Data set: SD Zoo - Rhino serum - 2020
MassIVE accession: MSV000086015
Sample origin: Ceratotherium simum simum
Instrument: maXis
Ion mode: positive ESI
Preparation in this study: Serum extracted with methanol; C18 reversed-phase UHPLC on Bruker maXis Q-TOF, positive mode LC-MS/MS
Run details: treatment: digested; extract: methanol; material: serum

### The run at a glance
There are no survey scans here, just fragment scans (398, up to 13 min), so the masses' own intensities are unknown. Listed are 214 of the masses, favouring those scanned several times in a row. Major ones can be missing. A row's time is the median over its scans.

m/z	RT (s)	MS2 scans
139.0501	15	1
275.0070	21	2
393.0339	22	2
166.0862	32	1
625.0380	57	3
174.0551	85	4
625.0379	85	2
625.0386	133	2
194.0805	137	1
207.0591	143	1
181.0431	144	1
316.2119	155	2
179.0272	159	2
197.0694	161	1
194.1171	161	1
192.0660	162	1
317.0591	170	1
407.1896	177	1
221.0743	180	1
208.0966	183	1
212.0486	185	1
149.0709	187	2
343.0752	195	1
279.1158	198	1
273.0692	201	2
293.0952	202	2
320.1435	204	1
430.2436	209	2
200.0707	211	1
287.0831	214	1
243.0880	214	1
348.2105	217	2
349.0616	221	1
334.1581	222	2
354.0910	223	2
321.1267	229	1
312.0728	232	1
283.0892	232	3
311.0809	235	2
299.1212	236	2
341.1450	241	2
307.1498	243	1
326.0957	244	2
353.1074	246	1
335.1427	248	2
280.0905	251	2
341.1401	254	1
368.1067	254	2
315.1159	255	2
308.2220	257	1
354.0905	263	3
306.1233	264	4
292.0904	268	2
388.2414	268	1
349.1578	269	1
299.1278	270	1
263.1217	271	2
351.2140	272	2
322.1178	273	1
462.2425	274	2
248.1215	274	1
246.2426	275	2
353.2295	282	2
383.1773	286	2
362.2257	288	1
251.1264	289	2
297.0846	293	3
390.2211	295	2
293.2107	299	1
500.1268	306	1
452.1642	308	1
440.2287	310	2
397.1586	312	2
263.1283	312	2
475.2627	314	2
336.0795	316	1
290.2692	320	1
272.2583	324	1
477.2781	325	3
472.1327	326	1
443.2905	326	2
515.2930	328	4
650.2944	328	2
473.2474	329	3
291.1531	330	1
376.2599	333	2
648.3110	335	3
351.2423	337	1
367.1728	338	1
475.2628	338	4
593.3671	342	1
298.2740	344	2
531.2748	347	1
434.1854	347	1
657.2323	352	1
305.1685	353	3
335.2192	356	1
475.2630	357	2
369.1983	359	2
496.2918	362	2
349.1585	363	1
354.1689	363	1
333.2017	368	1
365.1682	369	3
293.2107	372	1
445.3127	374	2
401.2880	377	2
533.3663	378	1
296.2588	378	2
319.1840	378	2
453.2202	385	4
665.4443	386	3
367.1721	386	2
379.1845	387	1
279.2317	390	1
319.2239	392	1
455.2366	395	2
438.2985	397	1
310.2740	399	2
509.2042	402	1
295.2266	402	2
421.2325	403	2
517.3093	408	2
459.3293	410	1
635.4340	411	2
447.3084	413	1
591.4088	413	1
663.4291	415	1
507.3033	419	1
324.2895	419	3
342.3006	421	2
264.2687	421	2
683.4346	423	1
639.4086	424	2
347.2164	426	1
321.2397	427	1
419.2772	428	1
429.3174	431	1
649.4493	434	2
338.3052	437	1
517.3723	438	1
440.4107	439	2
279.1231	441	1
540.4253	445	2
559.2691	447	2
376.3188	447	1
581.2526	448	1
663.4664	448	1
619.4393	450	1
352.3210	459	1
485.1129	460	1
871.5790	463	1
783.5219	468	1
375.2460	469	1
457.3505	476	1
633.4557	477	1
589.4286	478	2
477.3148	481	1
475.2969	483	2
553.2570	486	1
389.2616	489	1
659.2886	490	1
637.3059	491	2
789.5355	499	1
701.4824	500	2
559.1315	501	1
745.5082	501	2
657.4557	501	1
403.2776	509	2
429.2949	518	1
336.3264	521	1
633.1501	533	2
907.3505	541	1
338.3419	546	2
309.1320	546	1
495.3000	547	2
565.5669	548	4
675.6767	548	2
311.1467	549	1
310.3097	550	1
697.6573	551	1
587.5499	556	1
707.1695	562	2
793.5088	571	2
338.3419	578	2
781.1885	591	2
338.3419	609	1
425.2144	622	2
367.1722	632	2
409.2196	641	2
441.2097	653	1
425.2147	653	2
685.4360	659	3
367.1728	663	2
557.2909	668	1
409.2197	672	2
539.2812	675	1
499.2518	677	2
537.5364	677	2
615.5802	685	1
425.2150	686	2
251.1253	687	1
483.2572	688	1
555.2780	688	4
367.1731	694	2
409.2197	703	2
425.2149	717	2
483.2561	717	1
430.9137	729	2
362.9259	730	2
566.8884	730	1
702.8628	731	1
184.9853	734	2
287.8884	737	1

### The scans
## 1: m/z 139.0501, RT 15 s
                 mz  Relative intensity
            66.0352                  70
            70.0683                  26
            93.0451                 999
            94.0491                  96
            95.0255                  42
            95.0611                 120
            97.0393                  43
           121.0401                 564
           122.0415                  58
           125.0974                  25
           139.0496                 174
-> [M+H]+ of Urocanic acid (C6H6N2O2); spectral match. O=C(O)C=Cc1c[nH]cn1 No standard was run, so an isomer is possible.
Peak assignments:
  93.0451 C5H5N2+
  95.0611 C5H7N2+
  97.0393 C4H5N2O+
  121.0401 C6H5N2O+
  139.0496 C6H7N2O2+ precursor

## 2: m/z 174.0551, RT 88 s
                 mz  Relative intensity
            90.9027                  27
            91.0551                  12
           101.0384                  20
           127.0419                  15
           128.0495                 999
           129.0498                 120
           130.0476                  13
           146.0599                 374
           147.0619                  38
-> Level 2: 2-quinolinecarboxylic acid | C10H7NO2 | [M+H]+ | O=C(O)c1ccc2ccccc2n1.
Peak assignments:
  91.0551 C7H7+
  101.0384 C8H5+
  128.0495 C9H6N+
  146.0599 C9H8NO+

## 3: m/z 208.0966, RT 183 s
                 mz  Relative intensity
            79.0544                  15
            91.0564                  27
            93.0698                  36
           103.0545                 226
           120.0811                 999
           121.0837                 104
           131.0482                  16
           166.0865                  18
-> [M+H]+, C11H13NO3, CC(=O)NC(Cc1ccccc1)C(=O)O, N-acetylphenylalanine [level 2].
Peak assignments:
  79.0544 C6H7+ (*c1ccccc1)
  93.0698 C7H9+ (*Cc1ccccc1)
  103.0545 C8H7+
  120.0811 C8H10N+ phenylalanine immonium
  166.0865 C9H12NO2+

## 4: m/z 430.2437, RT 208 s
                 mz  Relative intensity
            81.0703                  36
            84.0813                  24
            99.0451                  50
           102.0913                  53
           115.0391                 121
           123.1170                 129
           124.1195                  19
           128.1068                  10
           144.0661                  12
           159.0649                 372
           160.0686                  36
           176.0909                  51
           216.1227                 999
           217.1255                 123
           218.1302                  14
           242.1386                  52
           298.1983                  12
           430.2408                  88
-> Likely COC(=O)CCC(=O)OCCN1C(C)(C)CC(OC(=O)CCC(=O)OC)CC1(C)C (C21H35NO8, [M+H]+). Estimated probability 0.78.
Possible structures for C21H35NO8 [M+H]+ (probability):
  COC(=O)CCC(=O)OCCN1C(C)(C)CC(OC(=O)CCC(=O)OC)CC1(C)C 0.78
  none of these 0.22
Peak assignments:
  99.0451 C5H7O2+
  102.0913 C5H12NO+
  115.0391 C5H7O3+ (*C(=O)CCC(=O)OC)
  123.1170 C9H15+
  159.0649 C7H11O4+ (*CCOC(=O)CCC(=O)OC)
  216.1227 C10H18NO4+
  242.1386 C12H20NO4+
  430.2408 C21H36NO8+ precursor

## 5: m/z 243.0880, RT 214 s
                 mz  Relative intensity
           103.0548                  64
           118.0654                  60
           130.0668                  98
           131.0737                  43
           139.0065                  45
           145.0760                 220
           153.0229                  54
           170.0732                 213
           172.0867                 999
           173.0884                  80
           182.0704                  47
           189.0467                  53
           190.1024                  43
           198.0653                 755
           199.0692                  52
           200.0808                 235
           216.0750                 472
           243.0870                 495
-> Putatively lumichrome (C12H10N4O2, [M+H]+): Cc1cc2nc3[nH]c(=O)[nH]c(=O)c3nc2cc1C.
Peak assignments:
  103.0548 C8H7+
  118.0654 C8H8N+
  145.0760 C9H9N2+
  172.0867 C10H10N3+
  243.0870 C12H11N4O2+ precursor

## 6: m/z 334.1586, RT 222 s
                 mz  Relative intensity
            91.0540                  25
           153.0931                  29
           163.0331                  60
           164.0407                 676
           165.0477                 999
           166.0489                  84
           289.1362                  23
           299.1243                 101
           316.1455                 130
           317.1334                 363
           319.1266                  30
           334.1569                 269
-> C17H24N3O2S+ fits the precursor's mass; [M+H]+ of C17H23N3O2S. Structure not assigned.
Peak assignments:
  163.0331 C8H7N2S+
  164.0407 C8H8N2S+•
  317.1334 C17H21N2O2S+
  334.1569 C17H24N3O2S+ precursor

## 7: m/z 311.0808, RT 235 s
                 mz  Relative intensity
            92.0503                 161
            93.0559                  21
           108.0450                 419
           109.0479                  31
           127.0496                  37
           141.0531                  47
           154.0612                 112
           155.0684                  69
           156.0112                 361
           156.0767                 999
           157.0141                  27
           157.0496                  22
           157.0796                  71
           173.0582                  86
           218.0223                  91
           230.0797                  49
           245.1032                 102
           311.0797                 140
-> Likely Sulfadimethoxine, COc1cc(NS(=O)(=O)c2ccc(N)cc2)nc(OC)n1 (C12H14N4O4S, [M+H]+). Estimated probability 0.79.
Possible structures for C12H14N4O4S [M+H]+ (probability):
  Sulfadimethoxine, COc1cc(NS(=O)(=O)c2ccc(N)cc2)nc(OC)n1 0.79
  sulphamoprine, COc1cc(OC)nc(NS(=O)(=O)c2ccc(N)cc2)n1 0.09
  Sulfadoxine, COc1ncnc(NS(=O)(=O)c2ccc(N)cc2)c1OC 0.05
  none of these 0.07
Peak assignments:
  92.0503 C6H6N+ (*c1ccc(N)cc1)
  108.0450 C6H6NO+
  154.0612 C6H8N3O2+ (*Nc1cc(OC)nc(OC)n1)
  156.0112 C6H6NO2S+ (*S(=O)(=O)c1ccc(N)cc1)
  156.0767 C6H10N3O2+ (*Nc1cc(OC)nc(OC)n1)
  245.1032 C12H13N4O2+
  311.0797 C12H15N4O4S+ precursor

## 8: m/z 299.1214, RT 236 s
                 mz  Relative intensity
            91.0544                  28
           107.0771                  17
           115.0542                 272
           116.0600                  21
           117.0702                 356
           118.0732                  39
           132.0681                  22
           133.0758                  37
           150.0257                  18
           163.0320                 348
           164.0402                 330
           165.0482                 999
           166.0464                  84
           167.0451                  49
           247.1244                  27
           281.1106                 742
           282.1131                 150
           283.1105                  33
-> [M+H]+ of C17H18N2OS; best candidate, uncertain: Cc1ccc2nc(SCC(C)(O)c3ccccc3)[nH]c2c1. Estimated probability 0.64.
Possible structures for C17H18N2OS [M+H]+ (probability):
  Cc1ccc2nc(SCC(C)(O)c3ccccc3)[nH]c2c1 0.64
  none of these 0.36
Peak assignments:
  115.0542 C9H7+
  117.0702 C9H9+
  163.0320 C8H7N2S+
  164.0402 C8H8N2S+•
  281.1106 C17H17N2S+

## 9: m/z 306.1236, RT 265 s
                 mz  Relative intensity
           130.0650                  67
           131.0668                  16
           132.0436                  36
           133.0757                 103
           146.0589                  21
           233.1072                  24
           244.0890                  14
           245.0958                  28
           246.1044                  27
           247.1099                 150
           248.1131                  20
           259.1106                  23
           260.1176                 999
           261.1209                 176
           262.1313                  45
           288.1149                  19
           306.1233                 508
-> C18H16N3O2+; most likely C18H15N3O2 as [M+H]+. No structure assigned. Estimated probability 0.99.
Peak assignments:
  130.0650 C9H8N+
  133.0757 C8H9N2+
  247.1099 C16H13N3+•
  260.1176 C17H14N3+
  306.1233 C18H16N3O2+ precursor

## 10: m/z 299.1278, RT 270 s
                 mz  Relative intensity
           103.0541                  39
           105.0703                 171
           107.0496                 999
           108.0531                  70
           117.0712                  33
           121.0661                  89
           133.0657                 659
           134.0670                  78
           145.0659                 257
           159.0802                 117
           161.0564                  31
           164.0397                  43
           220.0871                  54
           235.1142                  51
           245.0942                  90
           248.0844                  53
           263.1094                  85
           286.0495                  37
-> [M+H]+ of C18H18O4; best candidate, uncertain: Enterolactone, O=C1OCC(Cc2cccc(O)c2)C1Cc1cccc(O)c1. A better scan would help confirm this. Estimated probability 0.62.
Possible structures for C18H18O4 [M+H]+ (probability):
  Enterolactone, O=C1OCC(Cc2cccc(O)c2)C1Cc1cccc(O)c1 0.62
  4,5-bis[(3-hydroxyphenyl)methyl]oxolan-3-one, O=C1COC(Cc2cccc(O)c2)C1Cc1cccc(O)c1 0.19
  4,4-bis[(3-hydroxyphenyl)methyl]oxolan-2-one, O=C1CC(Cc2cccc(O)c2)(Cc2cccc(O)c2)CO1 0.05
  none of these 0.14
Peak assignments:
  105.0703 C8H9+
  107.0496 C7H7O+
  133.0657 C9H9O+
  145.0659 C10H9O+
  159.0802 C11H11O+

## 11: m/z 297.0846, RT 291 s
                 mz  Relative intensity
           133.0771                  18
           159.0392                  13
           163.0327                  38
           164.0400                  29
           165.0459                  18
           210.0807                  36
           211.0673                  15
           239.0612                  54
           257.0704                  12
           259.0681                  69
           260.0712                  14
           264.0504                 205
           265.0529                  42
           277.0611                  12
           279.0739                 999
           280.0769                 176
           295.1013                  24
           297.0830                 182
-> [M+H]+ of Flunixin (C14H11F3N2O2); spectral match. c1(C(F)(F)F)cccc(Nc2ncccc2C(=O)O)c1C A positional isomer or stereoisomer could give the same spectrum.
Peak assignments:
  259.0681 C14H9F2N2O+
  264.0504 C13H7F3N2O+•
  279.0739 C14H10F3N2O+
  297.0830 C14H12F3N2O2+ precursor

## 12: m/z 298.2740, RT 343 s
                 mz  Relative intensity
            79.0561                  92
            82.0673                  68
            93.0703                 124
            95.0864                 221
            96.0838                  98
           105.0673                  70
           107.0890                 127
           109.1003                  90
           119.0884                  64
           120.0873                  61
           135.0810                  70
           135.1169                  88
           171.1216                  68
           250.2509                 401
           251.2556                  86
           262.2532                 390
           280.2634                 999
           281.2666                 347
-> Tentatively the lipid SPB 18:2;O2 (C18H35NO2, [M+H]+). A better scan would help confirm this. Estimated probability 0.66.
Peak assignments:
  93.0703 C7H9+
  95.0864 C7H11+
  135.0810 C9H11O+
  135.1169 C10H15+
  262.2532 C18H32N+
  280.2634 C18H34NO+

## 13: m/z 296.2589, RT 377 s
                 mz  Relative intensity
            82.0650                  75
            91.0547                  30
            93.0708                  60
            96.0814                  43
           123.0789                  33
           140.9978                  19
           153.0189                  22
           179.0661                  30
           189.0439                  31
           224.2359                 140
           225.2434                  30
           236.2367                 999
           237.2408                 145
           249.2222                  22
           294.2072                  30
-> Likely the lipid Cer 18:1;O2 (C18H35NO3, [M+H-H2O]+). Estimated probability 0.84.
Peak assignments:
  82.0650 C5H8N+
  93.0708 C7H9+
  96.0814 C6H10N+
  236.2367 C16H30N+

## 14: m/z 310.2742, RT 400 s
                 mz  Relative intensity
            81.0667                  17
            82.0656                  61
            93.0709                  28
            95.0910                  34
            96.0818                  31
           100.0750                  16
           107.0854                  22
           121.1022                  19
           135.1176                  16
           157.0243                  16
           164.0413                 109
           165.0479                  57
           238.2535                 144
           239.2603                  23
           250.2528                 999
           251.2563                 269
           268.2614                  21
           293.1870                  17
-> Likely the lipid Cer 19:1;O2 (C19H37NO3, [M+H-H2O]+). Estimated probability 0.82.
Peak assignments:
  82.0656 C5H8N+
  238.2535 C16H32N+
  250.2528 C17H32N+

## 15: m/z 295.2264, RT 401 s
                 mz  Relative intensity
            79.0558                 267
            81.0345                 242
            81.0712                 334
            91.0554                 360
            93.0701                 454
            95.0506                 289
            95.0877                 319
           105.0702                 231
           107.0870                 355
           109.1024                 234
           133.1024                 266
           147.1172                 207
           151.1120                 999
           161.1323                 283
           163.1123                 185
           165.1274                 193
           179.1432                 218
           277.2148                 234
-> Tentatively the lipid FA 18:3;O (C18H30O3, [M+H]+). A better scan would help confirm this. Estimated probability 0.66.
Peak assignments:
  81.0345 C5H5O+
  91.0554 C7H7+
  93.0701 C7H9+
  105.0702 C8H9+
  133.1024 C10H13+
  147.1172 C11H15+
  151.1120 C10H15O+
  161.1323 C12H17+
  163.1123 C11H15O+
  165.1274 C11H17O+
  179.1432 C12H19O+

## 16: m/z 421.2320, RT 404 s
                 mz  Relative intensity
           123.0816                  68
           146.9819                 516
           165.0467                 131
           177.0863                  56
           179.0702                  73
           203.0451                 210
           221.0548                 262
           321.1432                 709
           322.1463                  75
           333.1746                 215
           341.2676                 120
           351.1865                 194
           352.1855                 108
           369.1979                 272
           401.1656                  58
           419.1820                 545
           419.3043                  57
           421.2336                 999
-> Likely Tri(butoxyethyl)phosphate, CCCCOCCOP(=O)(OCCOCCCC)OCCOCCCC (C18H39O7P, [M+Na]+). A better scan would help confirm this. Estimated probability 0.73.
Possible structures for C18H39O7P [M+Na]+ (probability):
  Tri(butoxyethyl)phosphate, CCCCOCCOP(=O)(OCCOCCCC)OCCOCCCC 0.73
  tris[2-(2-methylpropoxy)ethyl] phosphate, CC(C)COCCOP(=O)(OCCOCC(C)C)OCCOCC(C)C 0.07
  none of these 0.20
Peak assignments:
  123.0816 C8H11O+
  146.9819 C2H5NaO4P+
  179.0702 C10H11O3+
  203.0451 C6H13NaO4P+
  221.0548 C6H15NaO5P+
  321.1432 C12H27NaO6P+
  341.2676 C18H38NaO4+
  421.2336 C18H39NaO7P+ precursor

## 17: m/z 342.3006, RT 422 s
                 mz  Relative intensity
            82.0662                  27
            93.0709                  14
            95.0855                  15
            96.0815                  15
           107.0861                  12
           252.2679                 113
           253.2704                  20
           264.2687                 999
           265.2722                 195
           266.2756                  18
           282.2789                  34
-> Likely the lipid Cer 20:1;O2 (C20H39NO3, [M+H]+). Estimated probability 0.79.
Peak assignments:
  264.2687 C18H34N+

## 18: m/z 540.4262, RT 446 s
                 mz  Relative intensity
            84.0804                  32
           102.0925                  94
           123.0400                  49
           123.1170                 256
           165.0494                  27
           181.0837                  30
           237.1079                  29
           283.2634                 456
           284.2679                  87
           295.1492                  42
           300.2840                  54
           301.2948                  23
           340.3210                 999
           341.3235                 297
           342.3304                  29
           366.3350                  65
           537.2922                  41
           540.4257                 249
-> C31H58NO6+; most likely C31H57NO6 as [M+H]+. No structure assigned. Estimated probability 0.81. Likely class: Fatty Acyls.
Possible structures for C31H57NO6 [M+H]+ (probability):
  CCCCCCCCCCCCCCCC(=O)OCCN1C(C)(C)CC(OC(=O)CCC(=O)O)CC1(C)C (in silico) 0.23
  none of these 0.77
Peak assignments:
  102.0925 C5H12NO+
  123.1170 C9H15+
  283.2634 C18H35O2+
  340.3210 C21H42NO2+
  540.4257 C31H58NO6+ precursor

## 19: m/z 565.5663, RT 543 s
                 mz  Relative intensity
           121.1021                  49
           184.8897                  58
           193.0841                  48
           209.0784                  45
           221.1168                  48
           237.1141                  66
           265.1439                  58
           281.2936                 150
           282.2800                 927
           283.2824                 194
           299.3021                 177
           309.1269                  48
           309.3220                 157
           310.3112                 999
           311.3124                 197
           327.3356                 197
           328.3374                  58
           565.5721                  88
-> [M+H]+ of C36H72N2O2; probably N-[2-(hexadecanoylamino)ethyl]octadecanamide, CCCCCCCCCCCCCCCCCC(=O)NCCNC(=O)CCCCCCCCCCCCCCC or a near isomer. Estimated probability 0.74. Likely class: Fatty Acyls. A better scan would help confirm this.
Peak assignments:
  121.1021 C9H13+
  282.2800 C18H36NO+
  310.3112 C20H40NO+
  565.5721 C36H73N2O2+ precursor

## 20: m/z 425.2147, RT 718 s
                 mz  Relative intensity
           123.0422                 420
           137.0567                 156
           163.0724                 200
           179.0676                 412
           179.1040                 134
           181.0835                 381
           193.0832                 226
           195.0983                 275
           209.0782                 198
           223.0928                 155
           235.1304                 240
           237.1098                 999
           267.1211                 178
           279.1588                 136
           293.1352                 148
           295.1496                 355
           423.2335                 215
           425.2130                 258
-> C20H34NaO8+; most likely C20H34O8 as [M+Na]+. No structure assigned. Estimated probability 0.90.
Peak assignments:
  123.0422 C5H8NaO2+
  137.0567 C6H10NaO2+
  163.0724 C8H12NaO2+
  179.0676 C8H12NaO3+
  179.1040 C9H16NaO2+
  181.0835 C8H14NaO3+
  193.0832 C9H14NaO3+
  209.0782 C9H14NaO4+
  235.1304 C12H20NaO3+
  237.1098 C11H18NaO4+
  267.1211 C12H20NaO5+
  279.1588 C16H23O4+
  293.1352 C14H22NaO5+
  425.2130 C20H34NaO8+ precursor

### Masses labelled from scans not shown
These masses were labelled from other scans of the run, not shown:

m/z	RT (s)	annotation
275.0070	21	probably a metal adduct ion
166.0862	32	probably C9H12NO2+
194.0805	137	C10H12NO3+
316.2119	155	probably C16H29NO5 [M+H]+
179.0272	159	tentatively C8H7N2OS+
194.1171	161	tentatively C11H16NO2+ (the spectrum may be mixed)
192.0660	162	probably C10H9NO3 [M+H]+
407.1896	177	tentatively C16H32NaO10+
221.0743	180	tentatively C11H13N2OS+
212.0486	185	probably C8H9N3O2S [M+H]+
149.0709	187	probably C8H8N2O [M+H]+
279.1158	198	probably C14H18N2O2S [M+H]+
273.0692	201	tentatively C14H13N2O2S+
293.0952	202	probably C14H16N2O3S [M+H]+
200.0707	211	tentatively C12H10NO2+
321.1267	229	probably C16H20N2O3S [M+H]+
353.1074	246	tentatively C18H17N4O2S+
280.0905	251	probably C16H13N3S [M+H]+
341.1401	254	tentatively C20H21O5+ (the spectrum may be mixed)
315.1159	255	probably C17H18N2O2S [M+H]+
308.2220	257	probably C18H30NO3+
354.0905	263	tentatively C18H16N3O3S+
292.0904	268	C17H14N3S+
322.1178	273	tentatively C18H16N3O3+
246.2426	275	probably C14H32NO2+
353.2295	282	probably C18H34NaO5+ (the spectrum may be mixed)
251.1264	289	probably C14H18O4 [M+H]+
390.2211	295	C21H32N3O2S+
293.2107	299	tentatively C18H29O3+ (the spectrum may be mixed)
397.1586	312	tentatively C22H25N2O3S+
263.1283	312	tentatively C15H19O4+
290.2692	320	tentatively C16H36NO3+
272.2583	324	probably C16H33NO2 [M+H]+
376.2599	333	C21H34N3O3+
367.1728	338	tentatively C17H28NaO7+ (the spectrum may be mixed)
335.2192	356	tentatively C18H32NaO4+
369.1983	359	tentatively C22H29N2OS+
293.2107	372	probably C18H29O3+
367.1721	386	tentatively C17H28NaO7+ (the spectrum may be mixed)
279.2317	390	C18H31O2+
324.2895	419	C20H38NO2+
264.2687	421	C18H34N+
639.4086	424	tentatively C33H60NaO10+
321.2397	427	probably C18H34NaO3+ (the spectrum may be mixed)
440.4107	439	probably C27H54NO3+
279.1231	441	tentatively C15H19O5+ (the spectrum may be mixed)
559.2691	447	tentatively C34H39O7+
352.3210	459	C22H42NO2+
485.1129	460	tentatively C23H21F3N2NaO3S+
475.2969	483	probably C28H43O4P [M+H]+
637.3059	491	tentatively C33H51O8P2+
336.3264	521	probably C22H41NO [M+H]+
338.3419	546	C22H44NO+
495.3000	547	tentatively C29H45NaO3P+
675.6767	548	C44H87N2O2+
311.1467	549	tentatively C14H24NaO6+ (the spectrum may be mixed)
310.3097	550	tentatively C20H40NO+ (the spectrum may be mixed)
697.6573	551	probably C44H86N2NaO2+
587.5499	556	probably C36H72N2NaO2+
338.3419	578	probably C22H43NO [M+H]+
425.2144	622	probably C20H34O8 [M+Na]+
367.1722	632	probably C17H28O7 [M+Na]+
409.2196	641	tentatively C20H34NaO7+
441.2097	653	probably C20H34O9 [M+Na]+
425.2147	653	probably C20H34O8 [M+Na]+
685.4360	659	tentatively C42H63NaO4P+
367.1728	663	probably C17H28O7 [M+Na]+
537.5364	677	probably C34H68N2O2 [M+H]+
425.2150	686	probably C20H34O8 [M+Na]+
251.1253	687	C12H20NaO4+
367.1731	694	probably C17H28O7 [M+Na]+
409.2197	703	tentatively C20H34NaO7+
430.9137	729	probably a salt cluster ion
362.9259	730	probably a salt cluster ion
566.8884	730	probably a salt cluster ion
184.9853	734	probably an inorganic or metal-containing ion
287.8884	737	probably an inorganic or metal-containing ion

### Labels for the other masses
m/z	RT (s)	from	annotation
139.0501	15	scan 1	putatively Urocanic acid, C6H6N2O2 [M+H]+
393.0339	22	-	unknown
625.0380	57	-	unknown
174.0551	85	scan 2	putatively 2-quinolinecarboxylic acid, C10H7NO2 [M+H]+
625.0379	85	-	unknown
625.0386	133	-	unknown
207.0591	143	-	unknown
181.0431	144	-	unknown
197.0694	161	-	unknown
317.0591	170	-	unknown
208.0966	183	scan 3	putatively N-acetylphenylalanine, C11H13NO3 [M+H]+
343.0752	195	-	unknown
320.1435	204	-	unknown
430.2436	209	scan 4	likely COC(=O)CCC(=O)OCCN1C(C)(C)CC(OC(=O)CCC(=O)OC)CC1(C)C, C21H35NO8 [M+H]+, usually a lab contaminant
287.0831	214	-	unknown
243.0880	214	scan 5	putatively lumichrome, C12H10N4O2 [M+H]+
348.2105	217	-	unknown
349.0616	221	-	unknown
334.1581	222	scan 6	probably C17H23N3O2S [M+H]+
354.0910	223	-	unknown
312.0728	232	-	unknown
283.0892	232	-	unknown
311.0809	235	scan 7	likely Sulfadimethoxine, C12H14N4O4S [M+H]+, often an added standard
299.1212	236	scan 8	tentatively Cc1ccc2nc(SCC(C)(O)c3ccccc3)[nH]c2c1, C17H18N2OS [M+H]+
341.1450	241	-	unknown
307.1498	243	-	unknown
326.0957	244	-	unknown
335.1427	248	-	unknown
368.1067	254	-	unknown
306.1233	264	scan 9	probably C18H15N3O2 [M+H]+
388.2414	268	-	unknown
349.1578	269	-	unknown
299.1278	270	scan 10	tentatively Enterolactone, C18H18O4 [M+H]+
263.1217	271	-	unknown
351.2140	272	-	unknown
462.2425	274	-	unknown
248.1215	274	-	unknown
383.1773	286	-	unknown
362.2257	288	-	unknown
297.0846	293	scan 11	putatively Flunixin, C14H11F3N2O2 [M+H]+
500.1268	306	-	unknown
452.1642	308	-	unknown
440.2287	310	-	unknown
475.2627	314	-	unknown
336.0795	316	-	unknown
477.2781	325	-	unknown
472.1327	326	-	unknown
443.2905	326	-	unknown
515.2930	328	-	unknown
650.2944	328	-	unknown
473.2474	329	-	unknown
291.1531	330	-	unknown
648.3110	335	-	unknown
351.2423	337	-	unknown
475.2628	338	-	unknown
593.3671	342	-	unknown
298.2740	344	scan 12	tentatively SPB 18:2;O2, C18H35NO2 [M+H]+
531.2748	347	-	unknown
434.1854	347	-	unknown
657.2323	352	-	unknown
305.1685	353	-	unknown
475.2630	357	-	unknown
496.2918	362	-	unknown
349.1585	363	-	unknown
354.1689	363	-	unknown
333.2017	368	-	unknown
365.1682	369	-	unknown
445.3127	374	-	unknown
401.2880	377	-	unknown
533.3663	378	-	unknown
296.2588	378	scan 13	likely Cer 18:1;O2, C18H35NO3 [M+H-H2O]+
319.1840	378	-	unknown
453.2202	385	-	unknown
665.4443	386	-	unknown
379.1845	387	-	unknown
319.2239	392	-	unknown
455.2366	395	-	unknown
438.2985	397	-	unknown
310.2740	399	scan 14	likely Cer 19:1;O2, C19H37NO3 [M+H-H2O]+
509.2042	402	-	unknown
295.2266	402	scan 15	tentatively FA 18:3;O, C18H30O3 [M+H]+
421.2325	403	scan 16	likely Tri(butoxyethyl)phosphate, C18H39O7P [M+Na]+, usually a lab contaminant
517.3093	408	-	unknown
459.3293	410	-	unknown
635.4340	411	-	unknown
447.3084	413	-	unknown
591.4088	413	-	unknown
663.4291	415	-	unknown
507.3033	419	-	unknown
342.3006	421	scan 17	likely Cer 20:1;O2, C20H39NO3 [M+H]+
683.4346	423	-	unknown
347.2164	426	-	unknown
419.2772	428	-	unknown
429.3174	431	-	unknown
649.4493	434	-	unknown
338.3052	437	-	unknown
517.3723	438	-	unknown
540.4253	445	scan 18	probably C31H57NO6 [M+H]+
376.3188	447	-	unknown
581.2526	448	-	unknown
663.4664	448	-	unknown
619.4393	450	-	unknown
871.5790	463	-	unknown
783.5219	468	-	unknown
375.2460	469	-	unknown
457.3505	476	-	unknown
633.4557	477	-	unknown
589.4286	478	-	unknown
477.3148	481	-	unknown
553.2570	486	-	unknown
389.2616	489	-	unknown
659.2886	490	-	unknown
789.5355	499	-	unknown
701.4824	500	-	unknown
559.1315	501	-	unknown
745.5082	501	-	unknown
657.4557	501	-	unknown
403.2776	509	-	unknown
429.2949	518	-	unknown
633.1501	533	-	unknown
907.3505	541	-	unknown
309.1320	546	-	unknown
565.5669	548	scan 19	likely N-[2-(hexadecanoylamino)ethyl]octadecanamide or an isomer, C36H72N2O2 [M+H]+, usually a lab contaminant
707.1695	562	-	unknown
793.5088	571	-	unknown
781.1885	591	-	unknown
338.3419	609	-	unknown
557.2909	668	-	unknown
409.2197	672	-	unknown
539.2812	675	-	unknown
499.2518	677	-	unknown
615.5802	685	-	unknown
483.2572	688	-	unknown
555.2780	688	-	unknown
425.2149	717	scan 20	probably C20H34O8 [M+Na]+
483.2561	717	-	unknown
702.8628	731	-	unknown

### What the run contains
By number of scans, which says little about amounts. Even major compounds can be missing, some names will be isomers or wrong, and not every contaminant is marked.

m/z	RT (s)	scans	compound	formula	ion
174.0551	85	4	putatively 2-quinolinecarboxylic acid	C10H7NO2	[M+H]+
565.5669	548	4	likely N-[2-(hexadecanoylamino)ethyl]octadecanamide or an isomer, usually a lab contaminant	C36H72N2O2	[M+H]+
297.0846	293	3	putatively Flunixin	C14H11F3N2O2	[M+H]+
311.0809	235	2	likely Sulfadimethoxine, often an added standard	C12H14N4O4S	[M+H]+
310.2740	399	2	likely Cer 19:1;O2	C19H37NO3	[M+H-H2O]+
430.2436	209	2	likely COC(=O)CCC(=O)OCCN1C(C)(C)CC(OC(=O)CCC(=O)OC)CC1(C)C, usually a lab contaminant	C21H35NO8	[M+H]+
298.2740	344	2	tentatively SPB 18:2;O2	C18H35NO2	[M+H]+
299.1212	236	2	tentatively Cc1ccc2nc(SCC(C)(O)c3ccccc3)[nH]c2c1	C17H18N2OS	[M+H]+
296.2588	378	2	likely Cer 18:1;O2	C18H35NO3	[M+H-H2O]+
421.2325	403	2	likely Tri(butoxyethyl)phosphate, usually a lab contaminant	C18H39O7P	[M+Na]+
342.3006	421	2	likely Cer 20:1;O2	C20H39NO3	[M+H]+
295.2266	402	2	tentatively FA 18:3;O	C18H30O3	[M+H]+
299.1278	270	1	tentatively Enterolactone	C18H18O4	[M+H]+
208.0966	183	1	putatively N-acetylphenylalanine	C11H13NO3	[M+H]+
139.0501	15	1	putatively Urocanic acid	C6H6N2O2	[M+H]+
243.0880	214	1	putatively lumichrome	C12H10N4O2	[M+H]+